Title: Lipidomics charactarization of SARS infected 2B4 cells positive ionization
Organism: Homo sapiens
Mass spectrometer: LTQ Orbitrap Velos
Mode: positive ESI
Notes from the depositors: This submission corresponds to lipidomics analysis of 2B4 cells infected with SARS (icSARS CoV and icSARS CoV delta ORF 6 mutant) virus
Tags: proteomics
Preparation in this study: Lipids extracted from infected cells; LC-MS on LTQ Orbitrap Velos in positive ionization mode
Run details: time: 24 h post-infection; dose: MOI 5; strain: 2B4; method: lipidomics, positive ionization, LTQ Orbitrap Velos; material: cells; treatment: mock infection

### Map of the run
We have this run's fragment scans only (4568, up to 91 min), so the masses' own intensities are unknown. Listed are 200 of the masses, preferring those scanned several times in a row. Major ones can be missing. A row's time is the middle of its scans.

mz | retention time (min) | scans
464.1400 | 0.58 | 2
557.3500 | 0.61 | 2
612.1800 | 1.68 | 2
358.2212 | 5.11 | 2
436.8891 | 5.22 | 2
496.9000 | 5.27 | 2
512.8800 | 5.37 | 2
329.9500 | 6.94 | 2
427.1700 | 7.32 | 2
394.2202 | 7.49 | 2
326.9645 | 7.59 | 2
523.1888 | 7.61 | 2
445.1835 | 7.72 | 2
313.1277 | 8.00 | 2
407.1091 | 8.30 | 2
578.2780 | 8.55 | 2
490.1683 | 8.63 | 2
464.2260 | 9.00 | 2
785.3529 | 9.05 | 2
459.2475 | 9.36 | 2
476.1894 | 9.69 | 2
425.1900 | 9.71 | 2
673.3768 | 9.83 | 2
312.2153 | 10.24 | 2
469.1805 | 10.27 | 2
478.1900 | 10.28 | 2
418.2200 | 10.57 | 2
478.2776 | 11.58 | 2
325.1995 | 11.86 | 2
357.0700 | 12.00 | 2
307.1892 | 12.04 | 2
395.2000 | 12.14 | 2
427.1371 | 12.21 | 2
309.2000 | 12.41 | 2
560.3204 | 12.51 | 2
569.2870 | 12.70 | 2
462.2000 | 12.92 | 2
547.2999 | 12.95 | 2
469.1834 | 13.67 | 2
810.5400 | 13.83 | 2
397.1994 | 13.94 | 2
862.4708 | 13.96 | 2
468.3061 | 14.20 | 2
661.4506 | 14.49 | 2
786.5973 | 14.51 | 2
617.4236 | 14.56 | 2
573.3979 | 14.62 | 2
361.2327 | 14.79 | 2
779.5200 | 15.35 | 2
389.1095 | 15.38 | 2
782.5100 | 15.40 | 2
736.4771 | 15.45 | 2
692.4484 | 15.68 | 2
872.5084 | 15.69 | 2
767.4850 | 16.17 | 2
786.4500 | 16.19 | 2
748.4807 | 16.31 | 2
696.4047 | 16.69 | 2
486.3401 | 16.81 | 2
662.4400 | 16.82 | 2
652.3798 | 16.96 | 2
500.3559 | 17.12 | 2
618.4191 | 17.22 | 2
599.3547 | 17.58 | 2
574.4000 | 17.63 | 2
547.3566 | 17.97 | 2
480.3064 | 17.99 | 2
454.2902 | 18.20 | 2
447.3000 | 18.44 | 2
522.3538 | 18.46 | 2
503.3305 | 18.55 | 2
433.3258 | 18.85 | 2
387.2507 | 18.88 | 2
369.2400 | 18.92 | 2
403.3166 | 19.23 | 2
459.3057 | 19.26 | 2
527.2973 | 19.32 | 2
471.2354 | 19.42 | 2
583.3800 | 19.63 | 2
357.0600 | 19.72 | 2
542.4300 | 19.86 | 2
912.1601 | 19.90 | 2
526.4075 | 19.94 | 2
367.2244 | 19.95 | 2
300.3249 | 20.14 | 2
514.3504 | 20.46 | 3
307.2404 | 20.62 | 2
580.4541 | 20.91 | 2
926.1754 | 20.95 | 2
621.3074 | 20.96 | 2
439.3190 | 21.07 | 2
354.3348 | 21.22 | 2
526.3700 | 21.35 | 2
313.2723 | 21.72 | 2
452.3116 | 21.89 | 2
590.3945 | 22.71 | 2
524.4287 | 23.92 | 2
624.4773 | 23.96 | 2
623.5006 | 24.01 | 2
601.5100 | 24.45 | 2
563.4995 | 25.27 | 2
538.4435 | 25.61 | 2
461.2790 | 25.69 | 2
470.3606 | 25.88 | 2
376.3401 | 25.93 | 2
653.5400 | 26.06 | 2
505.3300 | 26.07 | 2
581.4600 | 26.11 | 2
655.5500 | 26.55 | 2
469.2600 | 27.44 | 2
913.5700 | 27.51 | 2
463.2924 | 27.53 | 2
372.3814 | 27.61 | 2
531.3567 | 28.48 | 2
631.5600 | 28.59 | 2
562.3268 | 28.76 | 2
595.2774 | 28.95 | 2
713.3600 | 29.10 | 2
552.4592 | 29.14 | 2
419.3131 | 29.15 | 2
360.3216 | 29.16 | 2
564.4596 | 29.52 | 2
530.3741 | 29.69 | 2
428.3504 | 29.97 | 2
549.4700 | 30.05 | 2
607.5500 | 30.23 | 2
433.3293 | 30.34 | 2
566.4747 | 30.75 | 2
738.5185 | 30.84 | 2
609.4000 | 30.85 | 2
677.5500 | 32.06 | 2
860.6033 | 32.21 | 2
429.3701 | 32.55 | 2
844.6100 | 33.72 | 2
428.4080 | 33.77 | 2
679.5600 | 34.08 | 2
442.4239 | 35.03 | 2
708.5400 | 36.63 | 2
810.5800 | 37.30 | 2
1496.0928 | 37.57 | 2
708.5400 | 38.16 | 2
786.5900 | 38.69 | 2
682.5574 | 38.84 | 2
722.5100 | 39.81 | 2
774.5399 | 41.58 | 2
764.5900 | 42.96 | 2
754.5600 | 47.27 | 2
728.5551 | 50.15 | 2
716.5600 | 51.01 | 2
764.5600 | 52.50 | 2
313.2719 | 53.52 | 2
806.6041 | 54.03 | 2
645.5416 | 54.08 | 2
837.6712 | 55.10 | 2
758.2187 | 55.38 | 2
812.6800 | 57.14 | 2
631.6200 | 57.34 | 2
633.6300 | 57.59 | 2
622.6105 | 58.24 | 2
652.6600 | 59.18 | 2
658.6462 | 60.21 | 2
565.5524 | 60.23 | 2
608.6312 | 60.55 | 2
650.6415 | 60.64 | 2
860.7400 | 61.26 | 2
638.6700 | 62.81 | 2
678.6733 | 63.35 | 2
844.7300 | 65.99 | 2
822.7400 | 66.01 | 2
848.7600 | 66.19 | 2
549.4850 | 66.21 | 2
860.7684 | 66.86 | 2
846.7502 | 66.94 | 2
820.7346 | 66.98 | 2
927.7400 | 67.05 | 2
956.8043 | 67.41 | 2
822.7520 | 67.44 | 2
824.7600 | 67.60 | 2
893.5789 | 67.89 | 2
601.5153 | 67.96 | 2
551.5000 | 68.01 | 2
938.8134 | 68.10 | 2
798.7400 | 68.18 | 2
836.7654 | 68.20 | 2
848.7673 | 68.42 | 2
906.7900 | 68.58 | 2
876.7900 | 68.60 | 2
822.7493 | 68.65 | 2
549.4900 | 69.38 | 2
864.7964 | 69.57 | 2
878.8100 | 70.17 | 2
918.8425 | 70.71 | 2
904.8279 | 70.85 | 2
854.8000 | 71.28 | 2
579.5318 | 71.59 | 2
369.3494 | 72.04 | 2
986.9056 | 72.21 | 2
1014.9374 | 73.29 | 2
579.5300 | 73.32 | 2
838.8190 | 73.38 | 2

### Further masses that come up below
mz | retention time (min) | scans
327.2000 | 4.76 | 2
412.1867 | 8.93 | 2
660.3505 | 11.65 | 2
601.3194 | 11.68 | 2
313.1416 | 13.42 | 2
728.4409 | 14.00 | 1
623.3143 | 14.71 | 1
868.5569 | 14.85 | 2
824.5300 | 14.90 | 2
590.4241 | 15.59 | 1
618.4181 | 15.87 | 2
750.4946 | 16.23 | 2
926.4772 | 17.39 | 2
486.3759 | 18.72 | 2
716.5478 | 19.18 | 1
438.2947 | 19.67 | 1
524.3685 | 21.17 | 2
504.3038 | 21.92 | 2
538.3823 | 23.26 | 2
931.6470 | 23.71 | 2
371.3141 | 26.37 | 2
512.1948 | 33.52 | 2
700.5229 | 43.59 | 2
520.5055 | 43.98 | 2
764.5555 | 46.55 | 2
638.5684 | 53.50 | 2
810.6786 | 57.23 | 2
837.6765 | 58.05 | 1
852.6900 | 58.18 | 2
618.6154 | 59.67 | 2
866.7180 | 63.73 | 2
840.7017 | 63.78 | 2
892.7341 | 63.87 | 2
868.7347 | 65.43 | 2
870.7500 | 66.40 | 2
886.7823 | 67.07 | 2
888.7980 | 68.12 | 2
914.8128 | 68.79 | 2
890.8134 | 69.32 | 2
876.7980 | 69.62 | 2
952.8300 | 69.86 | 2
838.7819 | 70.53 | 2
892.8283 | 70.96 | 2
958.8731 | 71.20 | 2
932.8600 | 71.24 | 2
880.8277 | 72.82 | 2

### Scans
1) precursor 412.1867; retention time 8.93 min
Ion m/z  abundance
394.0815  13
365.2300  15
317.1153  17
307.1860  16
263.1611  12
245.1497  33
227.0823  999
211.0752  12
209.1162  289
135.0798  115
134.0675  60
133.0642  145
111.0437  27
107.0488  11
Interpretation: [M+NH4]+ of C21H27ClO5, probably CC(C)(c1ccc(OCC(O)CO)cc1)c1ccc(OCC(O)CCl)cc1.
Possible structures for C21H27ClO5 [M+NH4]+ (probability): CC(C)(c1ccc(OCC(O)CO)cc1)c1ccc(OCC(O)CCl)cc1 0.84 | something else 0.16
Peak assignments: m/z 133.0642 C9H9O+ | m/z 135.0798 C9H11O+ | m/z 209.1162 C12H17O3+ | m/z 227.0823 C12H16ClO2+ (C9H15NO3 lost)

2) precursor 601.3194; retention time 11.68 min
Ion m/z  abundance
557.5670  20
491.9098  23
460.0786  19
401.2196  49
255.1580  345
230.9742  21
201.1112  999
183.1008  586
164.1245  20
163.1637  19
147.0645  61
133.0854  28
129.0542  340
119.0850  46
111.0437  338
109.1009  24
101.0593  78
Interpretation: [M+H]+ of C30H48O12; probably (AA-BD)3 cyclic, O=C1CCCCC(=O)OCCCCOC(=O)CCCCC(=O)OCCCCOC(=O)CCCCC(=O)OCCCCO1 or a near isomer.
Possible structures for C30H48O12 [M+H]+ (probability): (AA-BD)3 cyclic, O=C1CCCCC(=O)OCCCCOC(=O)CCCCC(=O)OCCCCOC(=O)CCCCC(=O)OCCCCO1 0.40 | something else 0.60
Peak assignments: m/z 101.0593 C5H9O2+ | m/z 111.0437 C6H7O2+ | m/z 119.0850 C9H11+ | m/z 129.0542 C6H9O3+ | m/z 147.0645 C6H11O4+ | m/z 183.1008 C10H15O3+ | m/z 201.1112 C10H17O4+ | m/z 255.1580 C14H23O4+

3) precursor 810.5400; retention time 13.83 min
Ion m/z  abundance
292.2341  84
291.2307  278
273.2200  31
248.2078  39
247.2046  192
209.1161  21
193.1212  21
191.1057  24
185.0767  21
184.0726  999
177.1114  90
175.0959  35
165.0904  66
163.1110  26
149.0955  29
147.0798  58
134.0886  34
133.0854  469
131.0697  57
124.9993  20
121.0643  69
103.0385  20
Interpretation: A weak lead: PC 40:9, C48H78NO8P, [M+H-H2O]+.
Peak assignments: m/z 121.0643 C8H9O+ | m/z 131.0697 C6H11O3+ | m/z 147.0798 C10H11O+ | m/z 165.0904 C10H13O2+ | m/z 184.0726 C5H15NO4P+ | m/z 247.2046 C17H27O+ | m/z 291.2307 C19H31O2+

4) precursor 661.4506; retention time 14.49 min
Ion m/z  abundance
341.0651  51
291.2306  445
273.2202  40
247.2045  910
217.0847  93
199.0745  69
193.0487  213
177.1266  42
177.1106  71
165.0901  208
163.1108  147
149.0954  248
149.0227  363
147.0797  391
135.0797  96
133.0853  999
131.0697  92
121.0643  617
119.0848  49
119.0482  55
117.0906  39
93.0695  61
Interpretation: Tentatively CCCCCCCCCc1ccc(OCCOCCOCCOCCOCCOCCOCCOCCOCCOCCO)cc1 or a related isomer (C35H64O11, [M+H]+).
Possible structures for C35H64O11 [M+H]+ (probability): CCCCCCCCCc1ccc(OCCOCCOCCOCCOCCOCCOCCOCCOCCOCCO)cc1 0.41 | CCCCCCCCCc1ccccc1OCCOCCOCCOCCOCCOCCOCCOCCOCCOCCO 0.04 | something else 0.55
Peak assignments: m/z 93.0695 C7H9+ | m/z 119.0482 C8H7O+ | m/z 119.0848 C9H11+ | m/z 121.0643 C8H9O+ | m/z 131.0697 C6H11O3+ | m/z 133.0853 C6H13O3+ | m/z 135.0797 C9H11O+ | m/z 147.0797 C10H11O+ | m/z 149.0227 C8H5O3+ | m/z 149.0954 C10H13O+ | m/z 163.1108 C11H15O+ | m/z 165.0901 C10H13O2+ | m/z 177.1106 C8H17O4+ | m/z 177.1266 C12H17O+ | m/z 193.0487 C10H9O4+ | m/z 199.0745 C13H11O2+ | m/z 217.0847 C13H13O3+ | m/z 247.2045 C17H27O+ | m/z 291.2306 C19H31O2+

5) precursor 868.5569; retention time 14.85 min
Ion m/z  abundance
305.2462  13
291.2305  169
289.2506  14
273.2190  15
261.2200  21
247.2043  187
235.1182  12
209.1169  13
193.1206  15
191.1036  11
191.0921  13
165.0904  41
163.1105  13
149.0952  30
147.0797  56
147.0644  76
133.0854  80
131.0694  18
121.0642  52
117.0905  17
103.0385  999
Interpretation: [M+NH4]+ of C43H78O16, probably CCCCCCCCCc1ccc(OCCOCCOCCOCCOCCOCCOCCOCCOCCOCCOCCOCCOCCOCC(=O)O)cc1.
Possible structures for C43H78O16 [M+NH4]+ (probability): CCCCCCCCCc1ccc(OCCOCCOCCOCCOCCOCCOCCOCCOCCOCCOCCOCCOCCOCC(=O)O)cc1 0.75 | CCC(C)CCC(CC)c1ccc(OCCOCCOCCOCCOCCOCCOCCOCCOCCOCCOCCOCCOCCOCC(=O)O)cc1 0.05 | something else 0.20
Peak assignments: m/z 103.0385 C4H7O3+ | m/z 121.0642 C8H9O+ | m/z 133.0854 C6H13O3+ | m/z 147.0644 C6H11O4+ | m/z 147.0797 C10H11O+ | m/z 165.0904 C10H13O2+ | m/z 247.2043 C17H27O+ | m/z 291.2305 C19H31O2+

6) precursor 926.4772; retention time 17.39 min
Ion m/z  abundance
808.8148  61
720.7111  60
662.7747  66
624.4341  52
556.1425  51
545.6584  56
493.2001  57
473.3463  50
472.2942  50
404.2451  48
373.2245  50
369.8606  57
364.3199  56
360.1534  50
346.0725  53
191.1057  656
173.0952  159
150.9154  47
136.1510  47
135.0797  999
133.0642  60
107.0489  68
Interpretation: [M+NH4]+ of C57H64O10; best candidate, uncertain: CC(C)(c1ccc(OCC(O)COc2ccc(C(C)(C)c3ccc(OCC4CO4)cc3)cc2)cc1)c1ccc(OCC(O)COc2ccc(C(C)(C)c3ccc(OCC4CO4)cc3)cc2)cc1. This scan alone may not settle the call.
Possible structures for C57H64O10 [M+NH4]+ (probability): CC(C)(c1ccc(OCC(O)COc2ccc(C(C)(C)c3ccc(OCC4CO4)cc3)cc2)cc1)c1ccc(OCC(O)COc2ccc(C(C)(C)c3ccc(OCC4CO4)cc3)cc2)cc1 0.60 | something else 0.40
Peak assignments: m/z 107.0489 C7H7O+ | m/z 133.0642 C9H9O+ | m/z 135.0797 C9H11O+ | m/z 173.0952 C12H13O+ | m/z 191.1057 C12H15O2+ | m/z 364.3199 C23H42NO2+ | m/z 473.3463 C26H49O7+ | m/z 493.2001 C32H29O5+

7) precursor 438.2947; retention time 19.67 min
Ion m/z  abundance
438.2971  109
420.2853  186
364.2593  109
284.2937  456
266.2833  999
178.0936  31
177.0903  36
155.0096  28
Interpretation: [M+H]+ of LPE O-16:1, C21H44NO6P; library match, given at the level the spectrum supports.
Peak assignments: m/z 155.0096 C3H8O5P+ | m/z 266.2833 C18H36N+ (C3H9O6P lost) | m/z 284.2937 C18H38NO+ (C3H7O5P lost) | m/z 364.2593 C18H39NO4P+ (C3H6O2 lost) | m/z 420.2853 C21H43NO5P+ (H2O lost) | m/z 438.2971 C21H45NO6P+ precursor

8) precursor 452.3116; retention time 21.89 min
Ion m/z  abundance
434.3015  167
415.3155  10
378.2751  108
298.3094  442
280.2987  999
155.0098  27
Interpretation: A weak lead: LPE O-17:1, C22H46NO6P, [M+H]+.
Peak assignments: m/z 280.2987 C19H38N+ (C3H9O6P lost) | m/z 298.3094 C19H40NO+ (C3H7O5P lost) | m/z 378.2751 C19H41NO4P+ (C3H6O2 lost) | m/z 434.3015 C22H45NO5P+ (H2O lost)

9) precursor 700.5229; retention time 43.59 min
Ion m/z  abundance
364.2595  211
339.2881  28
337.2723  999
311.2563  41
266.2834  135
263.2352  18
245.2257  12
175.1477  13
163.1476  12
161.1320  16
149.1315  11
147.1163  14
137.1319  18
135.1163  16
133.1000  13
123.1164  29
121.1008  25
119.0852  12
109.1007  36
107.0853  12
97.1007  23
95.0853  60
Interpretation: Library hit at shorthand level: PE O-34:3 | C39H74NO7P | [M+H]+.
Peak assignments: m/z 95.0853 C7H11+ | m/z 97.1007 C7H13+ | m/z 107.0853 C8H11+ | m/z 109.1007 C8H13+ | m/z 119.0852 C9H11+ | m/z 121.1008 C9H13+ | m/z 123.1164 C9H15+ | m/z 133.1000 C10H13+ | m/z 135.1163 C10H15+ | m/z 137.1319 C10H17+ | m/z 147.1163 C11H15+ | m/z 149.1315 C11H17+ | m/z 161.1320 C12H17+ | m/z 163.1476 C12H19+ | m/z 175.1477 C13H19+ | m/z 245.2257 C18H29+ | m/z 263.2352 C18H31O+ | m/z 266.2834 C18H36N+ | m/z 337.2723 C21H37O3+ | m/z 364.2595 C18H39NO4P+

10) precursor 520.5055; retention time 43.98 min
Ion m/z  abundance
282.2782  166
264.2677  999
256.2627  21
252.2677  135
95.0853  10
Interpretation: Fragments are those of a ceramide. Mass fits Cer 18:1;O2/16:0, C34H67NO3, as [M+H-H2O]+.
Peak assignments: m/z 252.2677 C17H34N+ | m/z 264.2677 C18H34N+ | m/z 282.2782 C18H36NO+

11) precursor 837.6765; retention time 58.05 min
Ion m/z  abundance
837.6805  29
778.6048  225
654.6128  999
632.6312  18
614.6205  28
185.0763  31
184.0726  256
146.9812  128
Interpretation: Probably SM 42:1;O2, C47H95N2O6P, as [M+Na]+.
Peak assignments: m/z 146.9812 C2H5NaO4P+ | m/z 654.6128 C42H81NNaO2+ (C5H14NO4P lost) | m/z 778.6048 C44H86NNaO6P+ (C3H9N lost) | m/z 837.6805 C47H95N2NaO6P+ precursor

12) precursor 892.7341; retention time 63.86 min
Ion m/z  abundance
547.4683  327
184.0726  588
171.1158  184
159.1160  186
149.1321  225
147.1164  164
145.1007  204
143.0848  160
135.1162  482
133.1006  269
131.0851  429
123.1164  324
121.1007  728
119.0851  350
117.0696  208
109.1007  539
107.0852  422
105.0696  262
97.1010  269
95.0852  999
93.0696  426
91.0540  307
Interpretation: [M+NH4]+ of TG 54:8, C57H94O6; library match, given at the level the spectrum supports.
Peak assignments: m/z 91.0540 C7H7+ | m/z 93.0696 C7H9+ | m/z 95.0852 C7H11+ | m/z 97.1010 C7H13+ | m/z 105.0696 C8H9+ | m/z 107.0852 C8H11+ | m/z 109.1007 C8H13+ | m/z 117.0696 C9H9+ | m/z 119.0851 C9H11+ | m/z 121.1007 C9H13+ | m/z 123.1164 C9H15+ | m/z 131.0851 C10H11+ | m/z 133.1006 C10H13+ | m/z 135.1162 C10H15+ | m/z 143.0848 C11H11+ | m/z 145.1007 C11H13+ | m/z 147.1164 C11H15+ | m/z 149.1321 C11H17+ | m/z 159.1160 C12H15+ | m/z 171.1158 C13H15+ | m/z 547.4683 C35H63O4+

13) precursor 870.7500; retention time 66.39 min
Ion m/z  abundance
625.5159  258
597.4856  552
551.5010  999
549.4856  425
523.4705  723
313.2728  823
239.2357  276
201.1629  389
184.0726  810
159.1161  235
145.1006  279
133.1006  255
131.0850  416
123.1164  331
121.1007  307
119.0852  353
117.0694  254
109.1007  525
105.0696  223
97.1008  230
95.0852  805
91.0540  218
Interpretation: [M+NH4]+ of TG 52:5, C55H96O6 (rule-based lipid annotation).
Peak assignments: m/z 91.0540 C7H7+ | m/z 95.0852 C7H11+ | m/z 97.1008 C7H13+ | m/z 105.0696 C8H9+ | m/z 109.1007 C8H13+ | m/z 117.0694 C9H9+ | m/z 119.0852 C9H11+ | m/z 121.1007 C9H13+ | m/z 123.1164 C9H15+ | m/z 131.0850 C10H11+ | m/z 133.1006 C10H13+ | m/z 145.1006 C11H13+ | m/z 159.1161 C12H15+ | m/z 201.1629 C15H21+ | m/z 239.2357 C16H31O+ | m/z 313.2728 C19H37O3+ | m/z 523.4705 C33H63O4+ | m/z 549.4856 C35H65O4+ | m/z 551.5010 C35H67O4+ | m/z 597.4856 C39H65O4+ | m/z 625.5159 C41H69O4+

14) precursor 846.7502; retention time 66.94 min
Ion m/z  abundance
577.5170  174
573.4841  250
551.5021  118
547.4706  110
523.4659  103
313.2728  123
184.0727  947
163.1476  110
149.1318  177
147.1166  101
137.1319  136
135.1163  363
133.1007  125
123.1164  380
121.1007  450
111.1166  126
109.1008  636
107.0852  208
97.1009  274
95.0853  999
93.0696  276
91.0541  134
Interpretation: Level 3: TG 50:3 | C53H96O6 | [M+NH4]+.
Peak assignments: m/z 91.0541 C7H7+ | m/z 93.0696 C7H9+ | m/z 95.0853 C7H11+ | m/z 97.1009 C7H13+ | m/z 107.0852 C8H11+ | m/z 109.1008 C8H13+ | m/z 111.1166 C8H15+ | m/z 121.1007 C9H13+ | m/z 123.1164 C9H15+ | m/z 133.1007 C10H13+ | m/z 135.1163 C10H15+ | m/z 137.1319 C10H17+ | m/z 147.1166 C11H15+ | m/z 149.1318 C11H17+ | m/z 163.1476 C12H19+ | m/z 313.2728 C19H37O3+ | m/z 547.4706 C35H63O4+ | m/z 551.5021 C35H67O4+ | m/z 573.4841 C37H65O4+ | m/z 577.5170 C37H69O4+

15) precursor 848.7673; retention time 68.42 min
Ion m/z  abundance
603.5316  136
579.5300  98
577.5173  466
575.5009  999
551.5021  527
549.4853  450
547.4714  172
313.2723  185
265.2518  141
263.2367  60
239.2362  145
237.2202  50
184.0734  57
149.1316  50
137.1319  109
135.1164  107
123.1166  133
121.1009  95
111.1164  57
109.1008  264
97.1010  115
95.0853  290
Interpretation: Lipid: TG 50:2 (C53H98O6, [M+NH4]+).
Peak assignments: m/z 95.0853 C7H11+ | m/z 97.1010 C7H13+ | m/z 109.1008 C8H13+ | m/z 111.1164 C8H15+ | m/z 121.1009 C9H13+ | m/z 123.1166 C9H15+ | m/z 135.1164 C10H15+ | m/z 137.1319 C10H17+ | m/z 149.1316 C11H17+ | m/z 237.2202 C16H29O+ | m/z 239.2362 C16H31O+ | m/z 263.2367 C18H31O+ | m/z 265.2518 C18H33O+ | m/z 313.2723 C19H37O3+ | m/z 547.4714 C35H63O4+ | m/z 549.4853 C35H65O4+ | m/z 551.5021 C35H67O4+ | m/z 575.5009 C37H67O4+ | m/z 577.5173 C37H69O4+ | m/z 579.5300 C37H71O4+ | m/z 603.5316 C39H71O4+

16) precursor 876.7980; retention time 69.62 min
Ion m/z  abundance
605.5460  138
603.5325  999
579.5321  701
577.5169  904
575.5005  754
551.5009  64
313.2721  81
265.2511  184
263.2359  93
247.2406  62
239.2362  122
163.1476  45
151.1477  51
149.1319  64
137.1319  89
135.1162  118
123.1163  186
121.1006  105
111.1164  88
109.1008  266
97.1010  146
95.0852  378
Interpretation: [M+NH4]+ of TG 52:2, C55H102O6 (rule-based lipid annotation).
Peak assignments: m/z 95.0852 C7H11+ | m/z 97.1010 C7H13+ | m/z 109.1008 C8H13+ | m/z 111.1164 C8H15+ | m/z 121.1006 C9H13+ | m/z 123.1163 C9H15+ | m/z 135.1162 C10H15+ | m/z 137.1319 C10H17+ | m/z 149.1319 C11H17+ | m/z 151.1477 C11H19+ | m/z 163.1476 C12H19+ | m/z 239.2362 C16H31O+ | m/z 247.2406 C18H31+ | m/z 263.2359 C18H31O+ | m/z 265.2511 C18H33O+ | m/z 313.2721 C19H37O3+ | m/z 551.5009 C35H67O4+ | m/z 575.5005 C37H67O4+ | m/z 577.5169 C37H69O4+ | m/z 579.5321 C37H71O4+ | m/z 603.5325 C39H71O4+ | m/z 605.5460 C39H73O4+

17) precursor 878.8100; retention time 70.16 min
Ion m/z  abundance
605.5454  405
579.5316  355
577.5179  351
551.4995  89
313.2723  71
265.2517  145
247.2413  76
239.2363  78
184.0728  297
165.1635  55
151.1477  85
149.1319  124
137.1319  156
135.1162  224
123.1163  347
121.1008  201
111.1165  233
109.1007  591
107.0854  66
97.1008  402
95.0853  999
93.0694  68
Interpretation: triacylglycerol; TG 52:1; C55H104O6; [M+NH4]+.
Peak assignments: m/z 93.0694 C7H9+ | m/z 95.0853 C7H11+ | m/z 97.1008 C7H13+ | m/z 107.0854 C8H11+ | m/z 109.1007 C8H13+ | m/z 111.1165 C8H15+ | m/z 121.1008 C9H13+ | m/z 123.1163 C9H15+ | m/z 135.1162 C10H15+ | m/z 137.1319 C10H17+ | m/z 149.1319 C11H17+ | m/z 151.1477 C11H19+ | m/z 165.1635 C12H21+ | m/z 239.2363 C16H31O+ | m/z 247.2413 C18H31+ | m/z 265.2517 C18H33O+ | m/z 313.2723 C19H37O3+ | m/z 551.4995 C35H67O4+ | m/z 577.5179 C37H69O4+ | m/z 579.5316 C37H71O4+ | m/z 605.5454 C39H73O4+

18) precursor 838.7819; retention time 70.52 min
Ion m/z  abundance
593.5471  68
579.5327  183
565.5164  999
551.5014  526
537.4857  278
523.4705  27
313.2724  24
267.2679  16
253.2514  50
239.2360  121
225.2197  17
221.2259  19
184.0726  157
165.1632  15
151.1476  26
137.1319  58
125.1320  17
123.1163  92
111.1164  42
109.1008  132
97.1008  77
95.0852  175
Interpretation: Level 3: TG 49:0 | C52H100O6 | [M+NH4]+.
Peak assignments: m/z 95.0852 C7H11+ | m/z 97.1008 C7H13+ | m/z 109.1008 C8H13+ | m/z 111.1164 C8H15+ | m/z 123.1163 C9H15+ | m/z 137.1319 C10H17+ | m/z 239.2360 C16H31O+ | m/z 253.2514 C17H33O+ | m/z 537.4857 C34H65O4+ | m/z 551.5014 C35H67O4+ | m/z 565.5164 C36H69O4+ | m/z 579.5327 C37H71O4+ | m/z 593.5471 C38H73O4+

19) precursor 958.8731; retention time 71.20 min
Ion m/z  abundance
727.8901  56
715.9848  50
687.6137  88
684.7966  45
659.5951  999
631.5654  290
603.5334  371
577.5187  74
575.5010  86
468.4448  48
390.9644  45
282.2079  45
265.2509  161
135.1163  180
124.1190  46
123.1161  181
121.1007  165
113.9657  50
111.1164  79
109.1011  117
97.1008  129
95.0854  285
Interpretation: Lipid: TG 58:3 (C61H112O6, [M+NH4]+). Only the total of carbons and double bonds is known.
Peak assignments: m/z 95.0854 C7H11+ | m/z 97.1008 C7H13+ | m/z 109.1011 C8H13+ | m/z 111.1164 C8H15+ | m/z 121.1007 C9H13+ | m/z 123.1161 C9H15+ | m/z 135.1163 C10H15+ | m/z 265.2509 C18H33O+ | m/z 575.5010 C37H67O4+ | m/z 577.5187 C37H69O4+ | m/z 603.5334 C39H71O4+ | m/z 631.5654 C41H75O4+ | m/z 659.5951 C43H79O4+

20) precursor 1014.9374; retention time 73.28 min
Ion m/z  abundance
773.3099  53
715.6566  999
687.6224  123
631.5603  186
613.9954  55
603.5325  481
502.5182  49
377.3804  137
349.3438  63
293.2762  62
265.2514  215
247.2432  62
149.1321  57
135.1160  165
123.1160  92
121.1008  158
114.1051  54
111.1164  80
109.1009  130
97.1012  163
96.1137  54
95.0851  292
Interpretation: triacylglycerol; TG 62:3; C65H120O6; [M+NH4]+.
Peak assignments: m/z 95.0851 C7H11+ | m/z 97.1012 C7H13+ | m/z 109.1009 C8H13+ | m/z 111.1164 C8H15+ | m/z 121.1008 C9H13+ | m/z 123.1160 C9H15+ | m/z 135.1160 C10H15+ | m/z 149.1321 C11H17+ | m/z 265.2514 C18H33O+ | m/z 349.3438 C24H45O+ | m/z 603.5325 C39H71O4+ | m/z 715.6566 C47H87O4+

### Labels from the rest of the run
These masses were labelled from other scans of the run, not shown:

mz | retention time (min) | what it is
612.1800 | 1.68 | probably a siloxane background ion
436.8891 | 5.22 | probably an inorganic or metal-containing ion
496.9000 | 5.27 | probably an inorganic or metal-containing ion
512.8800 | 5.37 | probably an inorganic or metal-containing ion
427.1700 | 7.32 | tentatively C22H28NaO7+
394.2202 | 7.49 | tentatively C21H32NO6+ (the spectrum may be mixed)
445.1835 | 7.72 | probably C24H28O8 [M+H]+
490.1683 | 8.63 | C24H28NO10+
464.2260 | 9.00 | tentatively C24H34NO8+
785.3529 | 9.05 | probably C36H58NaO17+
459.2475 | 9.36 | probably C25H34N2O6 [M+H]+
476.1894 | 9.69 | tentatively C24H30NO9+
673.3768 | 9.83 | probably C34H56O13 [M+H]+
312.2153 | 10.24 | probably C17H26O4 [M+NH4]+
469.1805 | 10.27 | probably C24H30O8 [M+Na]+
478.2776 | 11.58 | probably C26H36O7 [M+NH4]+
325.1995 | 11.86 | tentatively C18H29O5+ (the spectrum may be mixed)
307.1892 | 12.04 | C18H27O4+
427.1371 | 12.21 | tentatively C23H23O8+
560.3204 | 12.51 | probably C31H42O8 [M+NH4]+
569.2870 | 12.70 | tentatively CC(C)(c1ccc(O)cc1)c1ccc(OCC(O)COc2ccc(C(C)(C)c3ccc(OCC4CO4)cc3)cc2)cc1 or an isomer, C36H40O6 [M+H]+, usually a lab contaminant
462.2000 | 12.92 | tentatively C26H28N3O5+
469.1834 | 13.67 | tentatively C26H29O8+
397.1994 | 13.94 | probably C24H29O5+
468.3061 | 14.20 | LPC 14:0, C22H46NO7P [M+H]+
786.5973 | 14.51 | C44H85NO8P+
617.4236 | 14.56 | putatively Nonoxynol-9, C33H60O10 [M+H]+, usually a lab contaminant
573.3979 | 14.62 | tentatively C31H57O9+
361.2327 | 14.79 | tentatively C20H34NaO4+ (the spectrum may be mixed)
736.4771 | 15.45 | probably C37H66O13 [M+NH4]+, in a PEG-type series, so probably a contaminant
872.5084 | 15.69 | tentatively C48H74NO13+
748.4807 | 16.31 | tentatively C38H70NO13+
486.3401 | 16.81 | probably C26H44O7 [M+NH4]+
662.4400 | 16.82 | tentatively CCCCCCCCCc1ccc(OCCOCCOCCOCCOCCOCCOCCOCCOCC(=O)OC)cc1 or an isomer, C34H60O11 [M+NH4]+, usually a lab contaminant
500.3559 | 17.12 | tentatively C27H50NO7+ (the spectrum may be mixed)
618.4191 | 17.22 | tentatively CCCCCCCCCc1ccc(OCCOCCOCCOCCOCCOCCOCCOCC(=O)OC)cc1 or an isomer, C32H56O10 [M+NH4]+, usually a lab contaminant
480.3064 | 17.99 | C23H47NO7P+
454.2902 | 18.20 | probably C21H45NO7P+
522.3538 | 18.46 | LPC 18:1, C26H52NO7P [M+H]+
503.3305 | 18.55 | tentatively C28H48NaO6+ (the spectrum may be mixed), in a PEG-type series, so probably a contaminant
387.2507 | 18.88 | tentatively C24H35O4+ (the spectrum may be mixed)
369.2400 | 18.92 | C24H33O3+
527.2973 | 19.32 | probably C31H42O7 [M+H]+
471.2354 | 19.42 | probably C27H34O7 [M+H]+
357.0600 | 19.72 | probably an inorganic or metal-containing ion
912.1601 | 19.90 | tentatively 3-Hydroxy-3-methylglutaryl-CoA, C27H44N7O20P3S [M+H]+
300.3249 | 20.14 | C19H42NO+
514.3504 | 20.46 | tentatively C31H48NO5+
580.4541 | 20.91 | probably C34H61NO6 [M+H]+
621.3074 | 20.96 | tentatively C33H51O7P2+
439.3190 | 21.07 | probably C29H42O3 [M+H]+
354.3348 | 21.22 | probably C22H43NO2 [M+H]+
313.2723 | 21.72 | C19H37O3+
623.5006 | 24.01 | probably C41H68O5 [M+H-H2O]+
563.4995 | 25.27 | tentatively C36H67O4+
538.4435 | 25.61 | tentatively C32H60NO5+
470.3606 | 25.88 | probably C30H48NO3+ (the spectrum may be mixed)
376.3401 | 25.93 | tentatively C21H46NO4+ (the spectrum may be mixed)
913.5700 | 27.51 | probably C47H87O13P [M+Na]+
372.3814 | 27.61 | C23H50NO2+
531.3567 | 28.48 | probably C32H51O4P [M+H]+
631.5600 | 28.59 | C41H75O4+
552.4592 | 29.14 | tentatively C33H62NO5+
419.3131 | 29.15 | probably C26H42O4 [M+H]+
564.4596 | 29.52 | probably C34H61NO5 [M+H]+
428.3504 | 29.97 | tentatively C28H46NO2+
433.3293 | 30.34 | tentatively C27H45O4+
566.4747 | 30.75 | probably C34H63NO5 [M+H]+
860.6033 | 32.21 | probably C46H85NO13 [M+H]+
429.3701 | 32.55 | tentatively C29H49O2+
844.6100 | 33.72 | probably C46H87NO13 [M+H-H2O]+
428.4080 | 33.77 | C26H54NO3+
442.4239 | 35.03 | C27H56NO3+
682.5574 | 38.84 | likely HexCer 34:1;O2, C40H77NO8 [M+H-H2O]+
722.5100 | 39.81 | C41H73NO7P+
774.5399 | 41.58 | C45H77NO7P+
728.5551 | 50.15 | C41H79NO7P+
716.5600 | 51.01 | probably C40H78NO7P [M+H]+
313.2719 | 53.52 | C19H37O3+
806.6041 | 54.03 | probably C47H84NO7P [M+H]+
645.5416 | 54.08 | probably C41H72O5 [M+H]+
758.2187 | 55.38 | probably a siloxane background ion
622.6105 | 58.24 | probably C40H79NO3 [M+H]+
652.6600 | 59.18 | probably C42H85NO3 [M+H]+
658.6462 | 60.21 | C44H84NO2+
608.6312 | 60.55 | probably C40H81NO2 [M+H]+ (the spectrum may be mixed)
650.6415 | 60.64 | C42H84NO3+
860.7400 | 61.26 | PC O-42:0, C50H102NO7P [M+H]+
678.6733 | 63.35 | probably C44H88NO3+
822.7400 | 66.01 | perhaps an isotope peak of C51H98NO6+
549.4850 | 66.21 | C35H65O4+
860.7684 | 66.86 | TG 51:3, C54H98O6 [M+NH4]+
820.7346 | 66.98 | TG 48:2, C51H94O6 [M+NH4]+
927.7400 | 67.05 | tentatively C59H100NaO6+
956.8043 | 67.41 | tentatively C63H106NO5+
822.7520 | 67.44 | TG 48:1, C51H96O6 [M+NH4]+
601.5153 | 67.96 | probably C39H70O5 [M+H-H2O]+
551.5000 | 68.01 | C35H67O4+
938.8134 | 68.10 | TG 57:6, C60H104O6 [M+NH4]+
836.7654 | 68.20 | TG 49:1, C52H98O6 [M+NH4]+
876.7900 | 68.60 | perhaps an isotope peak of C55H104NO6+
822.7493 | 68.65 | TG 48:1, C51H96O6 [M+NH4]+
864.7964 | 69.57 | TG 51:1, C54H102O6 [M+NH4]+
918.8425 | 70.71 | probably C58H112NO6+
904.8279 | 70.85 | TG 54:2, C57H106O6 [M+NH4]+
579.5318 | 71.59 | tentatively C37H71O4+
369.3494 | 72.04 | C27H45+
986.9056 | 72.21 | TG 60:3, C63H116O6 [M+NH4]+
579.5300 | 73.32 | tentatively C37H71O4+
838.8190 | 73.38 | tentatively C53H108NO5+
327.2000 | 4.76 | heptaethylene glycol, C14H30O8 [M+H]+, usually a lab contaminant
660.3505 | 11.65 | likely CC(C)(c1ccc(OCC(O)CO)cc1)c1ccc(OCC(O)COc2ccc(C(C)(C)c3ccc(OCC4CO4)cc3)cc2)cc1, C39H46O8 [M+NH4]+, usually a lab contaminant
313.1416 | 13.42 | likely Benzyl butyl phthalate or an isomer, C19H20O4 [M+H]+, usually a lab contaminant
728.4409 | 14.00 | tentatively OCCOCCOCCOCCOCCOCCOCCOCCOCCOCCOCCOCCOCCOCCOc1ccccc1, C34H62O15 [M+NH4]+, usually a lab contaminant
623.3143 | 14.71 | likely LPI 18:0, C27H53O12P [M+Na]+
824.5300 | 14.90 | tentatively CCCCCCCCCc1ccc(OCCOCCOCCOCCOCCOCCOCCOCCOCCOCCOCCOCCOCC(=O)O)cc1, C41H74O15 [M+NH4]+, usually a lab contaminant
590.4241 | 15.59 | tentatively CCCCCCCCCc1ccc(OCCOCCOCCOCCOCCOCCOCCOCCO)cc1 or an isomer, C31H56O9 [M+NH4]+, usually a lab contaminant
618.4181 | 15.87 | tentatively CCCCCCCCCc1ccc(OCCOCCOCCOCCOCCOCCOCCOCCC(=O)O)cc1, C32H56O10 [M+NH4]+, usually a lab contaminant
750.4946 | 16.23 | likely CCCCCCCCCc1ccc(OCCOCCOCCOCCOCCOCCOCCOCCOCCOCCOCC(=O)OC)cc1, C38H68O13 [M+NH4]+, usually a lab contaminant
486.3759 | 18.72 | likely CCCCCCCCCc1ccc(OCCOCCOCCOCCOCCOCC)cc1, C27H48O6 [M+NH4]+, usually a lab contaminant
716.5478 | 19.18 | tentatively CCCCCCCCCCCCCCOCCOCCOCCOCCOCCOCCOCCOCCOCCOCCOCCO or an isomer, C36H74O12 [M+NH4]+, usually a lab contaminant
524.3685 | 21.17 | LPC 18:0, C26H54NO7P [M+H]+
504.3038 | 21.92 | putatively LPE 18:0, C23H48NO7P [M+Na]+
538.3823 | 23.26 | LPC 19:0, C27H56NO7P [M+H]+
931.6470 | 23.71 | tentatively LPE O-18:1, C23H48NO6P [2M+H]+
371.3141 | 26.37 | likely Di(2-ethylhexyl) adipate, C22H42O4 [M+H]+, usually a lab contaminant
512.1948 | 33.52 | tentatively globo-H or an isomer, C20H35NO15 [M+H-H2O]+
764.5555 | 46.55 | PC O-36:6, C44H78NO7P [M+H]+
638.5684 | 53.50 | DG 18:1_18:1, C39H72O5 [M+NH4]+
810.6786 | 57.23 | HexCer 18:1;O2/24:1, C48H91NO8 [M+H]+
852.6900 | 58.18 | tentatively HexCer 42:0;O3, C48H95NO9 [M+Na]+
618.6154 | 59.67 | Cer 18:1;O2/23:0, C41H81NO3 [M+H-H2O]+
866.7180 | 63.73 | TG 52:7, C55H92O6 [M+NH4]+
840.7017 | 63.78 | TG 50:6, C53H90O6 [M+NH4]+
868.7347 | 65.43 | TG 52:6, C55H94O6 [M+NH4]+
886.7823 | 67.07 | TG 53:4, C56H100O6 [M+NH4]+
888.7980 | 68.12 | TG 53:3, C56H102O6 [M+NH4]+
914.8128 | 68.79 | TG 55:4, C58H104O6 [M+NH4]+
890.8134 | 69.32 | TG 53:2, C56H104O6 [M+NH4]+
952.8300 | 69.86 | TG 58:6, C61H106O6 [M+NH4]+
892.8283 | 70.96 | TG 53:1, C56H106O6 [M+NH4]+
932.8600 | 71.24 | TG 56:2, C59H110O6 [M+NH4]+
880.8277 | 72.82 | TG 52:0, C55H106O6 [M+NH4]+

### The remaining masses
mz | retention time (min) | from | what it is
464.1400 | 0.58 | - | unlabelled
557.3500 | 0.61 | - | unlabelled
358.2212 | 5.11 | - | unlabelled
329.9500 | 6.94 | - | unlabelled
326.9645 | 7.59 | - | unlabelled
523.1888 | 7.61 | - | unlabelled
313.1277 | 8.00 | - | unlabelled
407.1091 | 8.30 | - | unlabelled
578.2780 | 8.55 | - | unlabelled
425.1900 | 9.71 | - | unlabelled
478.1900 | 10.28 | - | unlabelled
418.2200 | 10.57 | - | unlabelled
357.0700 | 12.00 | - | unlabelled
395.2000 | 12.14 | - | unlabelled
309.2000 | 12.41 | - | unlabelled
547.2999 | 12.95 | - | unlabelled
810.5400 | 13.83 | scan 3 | tentatively PC 40:9, C48H78NO8P [M+H-H2O]+
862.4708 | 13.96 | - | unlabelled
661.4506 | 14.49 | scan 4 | tentatively CCCCCCCCCc1ccc(OCCOCCOCCOCCOCCOCCOCCOCCOCCOCCO)cc1 or an isomer, C35H64O11 [M+H]+, usually a lab contaminant
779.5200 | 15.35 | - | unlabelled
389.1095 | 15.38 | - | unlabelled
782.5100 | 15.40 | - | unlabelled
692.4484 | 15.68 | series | likely an ethoxylated polymer, one of a series 44.026 Da apart in neutral mass
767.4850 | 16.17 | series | likely an ethoxylated polymer, one of a series 44.026 Da apart in neutral mass
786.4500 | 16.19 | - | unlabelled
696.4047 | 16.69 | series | likely an ethoxylated polymer, one of a series 44.026 Da apart in neutral mass
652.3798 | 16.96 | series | likely an ethoxylated polymer, one of a series 44.026 Da apart in neutral mass
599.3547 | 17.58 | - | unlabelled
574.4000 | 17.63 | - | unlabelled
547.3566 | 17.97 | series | likely an ethoxylated polymer, one of a series 44.026 Da apart in neutral mass
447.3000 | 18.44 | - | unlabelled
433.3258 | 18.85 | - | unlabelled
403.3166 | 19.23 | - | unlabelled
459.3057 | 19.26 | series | likely an ethoxylated polymer, one of a series 44.026 Da apart in neutral mass
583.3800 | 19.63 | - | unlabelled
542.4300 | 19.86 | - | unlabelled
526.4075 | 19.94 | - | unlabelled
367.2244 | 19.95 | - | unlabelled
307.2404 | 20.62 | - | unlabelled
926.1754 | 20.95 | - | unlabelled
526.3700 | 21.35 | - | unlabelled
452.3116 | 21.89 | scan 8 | tentatively LPE O-17:1, C22H46NO6P [M+H]+
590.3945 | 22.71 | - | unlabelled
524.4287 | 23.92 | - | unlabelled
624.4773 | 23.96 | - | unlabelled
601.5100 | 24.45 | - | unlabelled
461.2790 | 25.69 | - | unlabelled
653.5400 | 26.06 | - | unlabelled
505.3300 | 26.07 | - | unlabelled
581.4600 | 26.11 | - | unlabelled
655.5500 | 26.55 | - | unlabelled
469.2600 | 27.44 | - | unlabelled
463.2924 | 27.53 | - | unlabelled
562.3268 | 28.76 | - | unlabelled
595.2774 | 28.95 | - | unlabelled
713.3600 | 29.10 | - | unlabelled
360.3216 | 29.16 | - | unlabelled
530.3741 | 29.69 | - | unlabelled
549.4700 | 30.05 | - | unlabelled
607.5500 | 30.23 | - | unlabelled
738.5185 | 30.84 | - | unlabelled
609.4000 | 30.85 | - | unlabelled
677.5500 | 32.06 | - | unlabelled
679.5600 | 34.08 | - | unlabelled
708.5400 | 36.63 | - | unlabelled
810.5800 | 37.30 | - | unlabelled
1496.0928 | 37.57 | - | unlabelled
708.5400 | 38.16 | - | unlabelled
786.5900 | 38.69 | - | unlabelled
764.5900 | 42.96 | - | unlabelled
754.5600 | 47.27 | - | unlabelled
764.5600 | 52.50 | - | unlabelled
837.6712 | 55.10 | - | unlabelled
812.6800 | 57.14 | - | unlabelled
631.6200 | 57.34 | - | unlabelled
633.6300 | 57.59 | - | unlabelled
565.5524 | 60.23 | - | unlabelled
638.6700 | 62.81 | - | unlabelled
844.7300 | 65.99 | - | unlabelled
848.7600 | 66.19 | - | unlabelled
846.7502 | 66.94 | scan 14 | TG 50:3, C53H96O6 [M+NH4]+
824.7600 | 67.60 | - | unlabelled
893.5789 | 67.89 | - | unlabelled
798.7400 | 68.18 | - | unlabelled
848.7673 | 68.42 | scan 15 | TG 50:2, C53H98O6 [M+NH4]+
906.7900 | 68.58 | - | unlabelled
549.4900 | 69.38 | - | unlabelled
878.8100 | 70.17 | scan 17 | TG 52:1, C55H104O6 [M+NH4]+
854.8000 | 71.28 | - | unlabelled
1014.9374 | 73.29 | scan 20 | TG 62:3, C65H120O6 [M+NH4]+
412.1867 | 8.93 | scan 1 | likely CC(C)(c1ccc(OCC(O)CO)cc1)c1ccc(OCC(O)CCl)cc1, C21H27ClO5 [M+NH4]+
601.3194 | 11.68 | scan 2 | likely (AA-BD)3 cyclic or an isomer, C30H48O12 [M+H]+, usually a lab contaminant
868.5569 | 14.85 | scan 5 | likely CCCCCCCCCc1ccc(OCCOCCOCCOCCOCCOCCOCCOCCOCCOCCOCCOCCOCCOCC(=O)O)cc1, C43H78O16 [M+NH4]+, usually a lab contaminant
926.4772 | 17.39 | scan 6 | tentatively CC(C)(c1ccc(OCC(O)COc2ccc(C(C)(C)c3ccc(OCC4CO4)cc3)cc2)cc1)c1ccc(OCC(O)COc2ccc(C(C)(C)c3ccc(OCC4CO4)cc3)cc2)cc1, C57H64O10 [M+NH4]+, usually a lab contaminant
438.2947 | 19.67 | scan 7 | putatively LPE O-16:1, C21H44NO6P [M+H]+
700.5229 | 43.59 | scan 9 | putatively PE O-34:3, C39H74NO7P [M+H]+
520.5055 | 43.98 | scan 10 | Cer 18:1;O2/16:0, C34H67NO3 [M+H-H2O]+
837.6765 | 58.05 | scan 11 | likely SM 42:1;O2, C47H95N2O6P [M+Na]+
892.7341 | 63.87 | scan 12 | putatively TG 54:8, C57H94O6 [M+NH4]+
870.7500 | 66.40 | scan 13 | TG 52:5, C55H96O6 [M+NH4]+
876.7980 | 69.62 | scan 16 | TG 52:2, C55H102O6 [M+NH4]+
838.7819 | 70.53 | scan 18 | TG 49:0, C52H100O6 [M+NH4]+
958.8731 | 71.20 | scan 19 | TG 58:3, C61H112O6 [M+NH4]+

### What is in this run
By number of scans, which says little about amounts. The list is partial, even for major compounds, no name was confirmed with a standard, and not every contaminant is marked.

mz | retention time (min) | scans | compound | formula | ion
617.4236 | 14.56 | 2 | putatively Nonoxynol-9, usually a lab contaminant | C33H60O10 | [M+H]+
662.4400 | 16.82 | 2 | tentatively CCCCCCCCCc1ccc(OCCOCCOCCOCCOCCOCCOCCOCCOCC(=O)OC)cc1 or an isomer, usually a lab contaminant | C34H60O11 | [M+NH4]+
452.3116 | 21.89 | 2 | tentatively LPE O-17:1 | C22H46NO6P | [M+H]+
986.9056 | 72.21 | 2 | TG 60:3 | C63H116O6 | [M+NH4]+
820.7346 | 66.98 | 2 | TG 48:2 | C51H94O6 | [M+NH4]+
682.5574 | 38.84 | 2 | likely HexCer 34:1;O2 | C40H77NO8 | [M+H-H2O]+
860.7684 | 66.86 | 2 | TG 51:3 | C54H98O6 | [M+NH4]+
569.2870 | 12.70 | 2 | tentatively CC(C)(c1ccc(O)cc1)c1ccc(OCC(O)COc2ccc(C(C)(C)c3ccc(OCC4CO4)cc3)cc2)cc1 or an isomer, usually a lab contaminant | C36H40O6 | [M+H]+
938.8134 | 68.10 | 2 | TG 57:6 | C60H104O6 | [M+NH4]+
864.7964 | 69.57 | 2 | TG 51:1 | C54H102O6 | [M+NH4]+
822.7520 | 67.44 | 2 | TG 48:1 | C51H96O6 | [M+NH4]+
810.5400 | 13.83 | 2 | tentatively PC 40:9 | C48H78NO8P | [M+H-H2O]+
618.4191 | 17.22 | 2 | tentatively CCCCCCCCCc1ccc(OCCOCCOCCOCCOCCOCCOCCOCC(=O)OC)cc1 or an isomer, usually a lab contaminant | C32H56O10 | [M+NH4]+
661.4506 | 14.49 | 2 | tentatively CCCCCCCCCc1ccc(OCCOCCOCCOCCOCCOCCOCCOCCOCCOCCO)cc1 or an isomer, usually a lab contaminant | C35H64O11 | [M+H]+
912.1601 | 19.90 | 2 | tentatively 3-Hydroxy-3-methylglutaryl-CoA | C27H44N7O20P3S | [M+H]+
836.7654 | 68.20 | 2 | TG 49:1 | C52H98O6 | [M+NH4]+
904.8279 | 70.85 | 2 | TG 54:2 | C57H106O6 | [M+NH4]+
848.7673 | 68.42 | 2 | TG 50:2 | C53H98O6 | [M+NH4]+
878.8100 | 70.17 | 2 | TG 52:1 | C55H104O6 | [M+NH4]+
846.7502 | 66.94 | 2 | TG 50:3 | C53H96O6 | [M+NH4]+
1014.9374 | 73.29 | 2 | TG 62:3 | C65H120O6 | [M+NH4]+
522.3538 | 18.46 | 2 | LPC 18:1 | C26H52NO7P | [M+H]+
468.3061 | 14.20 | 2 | LPC 14:0 | C22H46NO7P | [M+H]+
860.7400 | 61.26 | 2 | PC O-42:0 | C50H102NO7P | [M+H]+
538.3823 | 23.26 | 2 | LPC 19:0 | C27H56NO7P | [M+H]+
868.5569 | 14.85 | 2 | likely CCCCCCCCCc1ccc(OCCOCCOCCOCCOCCOCCOCCOCCOCCOCCOCCOCCOCCOCC(=O)O)cc1, usually a lab contaminant | C43H78O16 | [M+NH4]+
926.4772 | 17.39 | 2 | tentatively CC(C)(c1ccc(OCC(O)COc2ccc(C(C)(C)c3ccc(OCC4CO4)cc3)cc2)cc1)c1ccc(OCC(O)COc2ccc(C(C)(C)c3ccc(OCC4CO4)cc3)cc2)cc1, usually a lab contaminant | C57H64O10 | [M+NH4]+
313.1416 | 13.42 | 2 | likely Benzyl butyl phthalate or an isomer, usually a lab contaminant | C19H20O4 | [M+H]+
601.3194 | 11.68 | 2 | likely (AA-BD)3 cyclic or an isomer, usually a lab contaminant | C30H48O12 | [M+H]+
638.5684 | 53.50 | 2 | DG 18:1_18:1 | C39H72O5 | [M+NH4]+
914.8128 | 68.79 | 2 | TG 55:4 | C58H104O6 | [M+NH4]+
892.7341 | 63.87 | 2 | putatively TG 54:8 | C57H94O6 | [M+NH4]+
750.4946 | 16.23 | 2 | likely CCCCCCCCCc1ccc(OCCOCCOCCOCCOCCOCCOCCOCCOCCOCCOCC(=O)OC)cc1, usually a lab contaminant | C38H68O13 | [M+NH4]+
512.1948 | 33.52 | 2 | tentatively globo-H or an isomer | C20H35NO15 | [M+H-H2O]+
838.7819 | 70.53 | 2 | TG 49:0 | C52H100O6 | [M+NH4]+
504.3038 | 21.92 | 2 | putatively LPE 18:0 | C23H48NO7P | [M+Na]+
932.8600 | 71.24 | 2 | TG 56:2 | C59H110O6 | [M+NH4]+
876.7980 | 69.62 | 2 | TG 52:2 | C55H102O6 | [M+NH4]+
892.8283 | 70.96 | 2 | TG 53:1 | C56H106O6 | [M+NH4]+
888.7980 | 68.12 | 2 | TG 53:3 | C56H102O6 | [M+NH4]+
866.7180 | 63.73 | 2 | TG 52:7 | C55H92O6 | [M+NH4]+
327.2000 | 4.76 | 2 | heptaethylene glycol, usually a lab contaminant | C14H30O8 | [M+H]+
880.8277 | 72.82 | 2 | TG 52:0 | C55H106O6 | [M+NH4]+
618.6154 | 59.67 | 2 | Cer 18:1;O2/23:0 | C41H81NO3 | [M+H-H2O]+
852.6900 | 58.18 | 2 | tentatively HexCer 42:0;O3 | C48H95NO9 | [M+Na]+
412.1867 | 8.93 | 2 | likely CC(C)(c1ccc(OCC(O)CO)cc1)c1ccc(OCC(O)CCl)cc1 | C21H27ClO5 | [M+NH4]+
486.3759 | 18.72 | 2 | likely CCCCCCCCCc1ccc(OCCOCCOCCOCCOCCOCC)cc1, usually a lab contaminant | C27H48O6 | [M+NH4]+
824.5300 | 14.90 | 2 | tentatively CCCCCCCCCc1ccc(OCCOCCOCCOCCOCCOCCOCCOCCOCCOCCOCCOCCOCC(=O)O)cc1, usually a lab contaminant | C41H74O15 | [M+NH4]+
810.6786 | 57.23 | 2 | HexCer 18:1;O2/24:1 | C48H91NO8 | [M+H]+
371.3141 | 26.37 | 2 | likely Di(2-ethylhexyl) adipate, usually a lab contaminant | C22H42O4 | [M+H]+
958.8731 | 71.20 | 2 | TG 58:3 | C61H112O6 | [M+NH4]+
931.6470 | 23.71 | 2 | tentatively LPE O-18:1 | C23H48NO6P | [2M+H]+
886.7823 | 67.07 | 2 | TG 53:4 | C56H100O6 | [M+NH4]+
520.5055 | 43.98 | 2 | Cer 18:1;O2/16:0 | C34H67NO3 | [M+H-H2O]+
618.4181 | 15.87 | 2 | tentatively CCCCCCCCCc1ccc(OCCOCCOCCOCCOCCOCCOCCOCCC(=O)O)cc1, usually a lab contaminant | C32H56O10 | [M+NH4]+
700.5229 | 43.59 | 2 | putatively PE O-34:3 | C39H74NO7P | [M+H]+
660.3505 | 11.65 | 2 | likely CC(C)(c1ccc(OCC(O)CO)cc1)c1ccc(OCC(O)COc2ccc(C(C)(C)c3ccc(OCC4CO4)cc3)cc2)cc1, usually a lab contaminant | C39H46O8 | [M+NH4]+
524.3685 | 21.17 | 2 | LPC 18:0 | C26H54NO7P | [M+H]+
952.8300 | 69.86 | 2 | TG 58:6 | C61H106O6 | [M+NH4]+
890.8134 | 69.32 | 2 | TG 53:2 | C56H104O6 | [M+NH4]+
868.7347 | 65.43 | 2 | TG 52:6 | C55H94O6 | [M+NH4]+
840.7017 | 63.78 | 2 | TG 50:6 | C53H90O6 | [M+NH4]+
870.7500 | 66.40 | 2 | TG 52:5 | C55H96O6 | [M+NH4]+
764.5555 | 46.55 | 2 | PC O-36:6 | C44H78NO7P | [M+H]+
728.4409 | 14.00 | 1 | tentatively OCCOCCOCCOCCOCCOCCOCCOCCOCCOCCOCCOCCOCCOCCOc1ccccc1, usually a lab contaminant | C34H62O15 | [M+NH4]+
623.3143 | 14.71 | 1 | likely LPI 18:0 | C27H53O12P | [M+Na]+
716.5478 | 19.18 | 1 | tentatively CCCCCCCCCCCCCCOCCOCCOCCOCCOCCOCCOCCOCCOCCOCCOCCO or an isomer, usually a lab contaminant | C36H74O12 | [M+NH4]+
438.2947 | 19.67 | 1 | putatively LPE O-16:1 | C21H44NO6P | [M+H]+
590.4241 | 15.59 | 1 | tentatively CCCCCCCCCc1ccc(OCCOCCOCCOCCOCCOCCOCCOCCO)cc1 or an isomer, usually a lab contaminant | C31H56O9 | [M+NH4]+
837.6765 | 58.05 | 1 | likely SM 42:1;O2 | C47H95N2O6P | [M+Na]+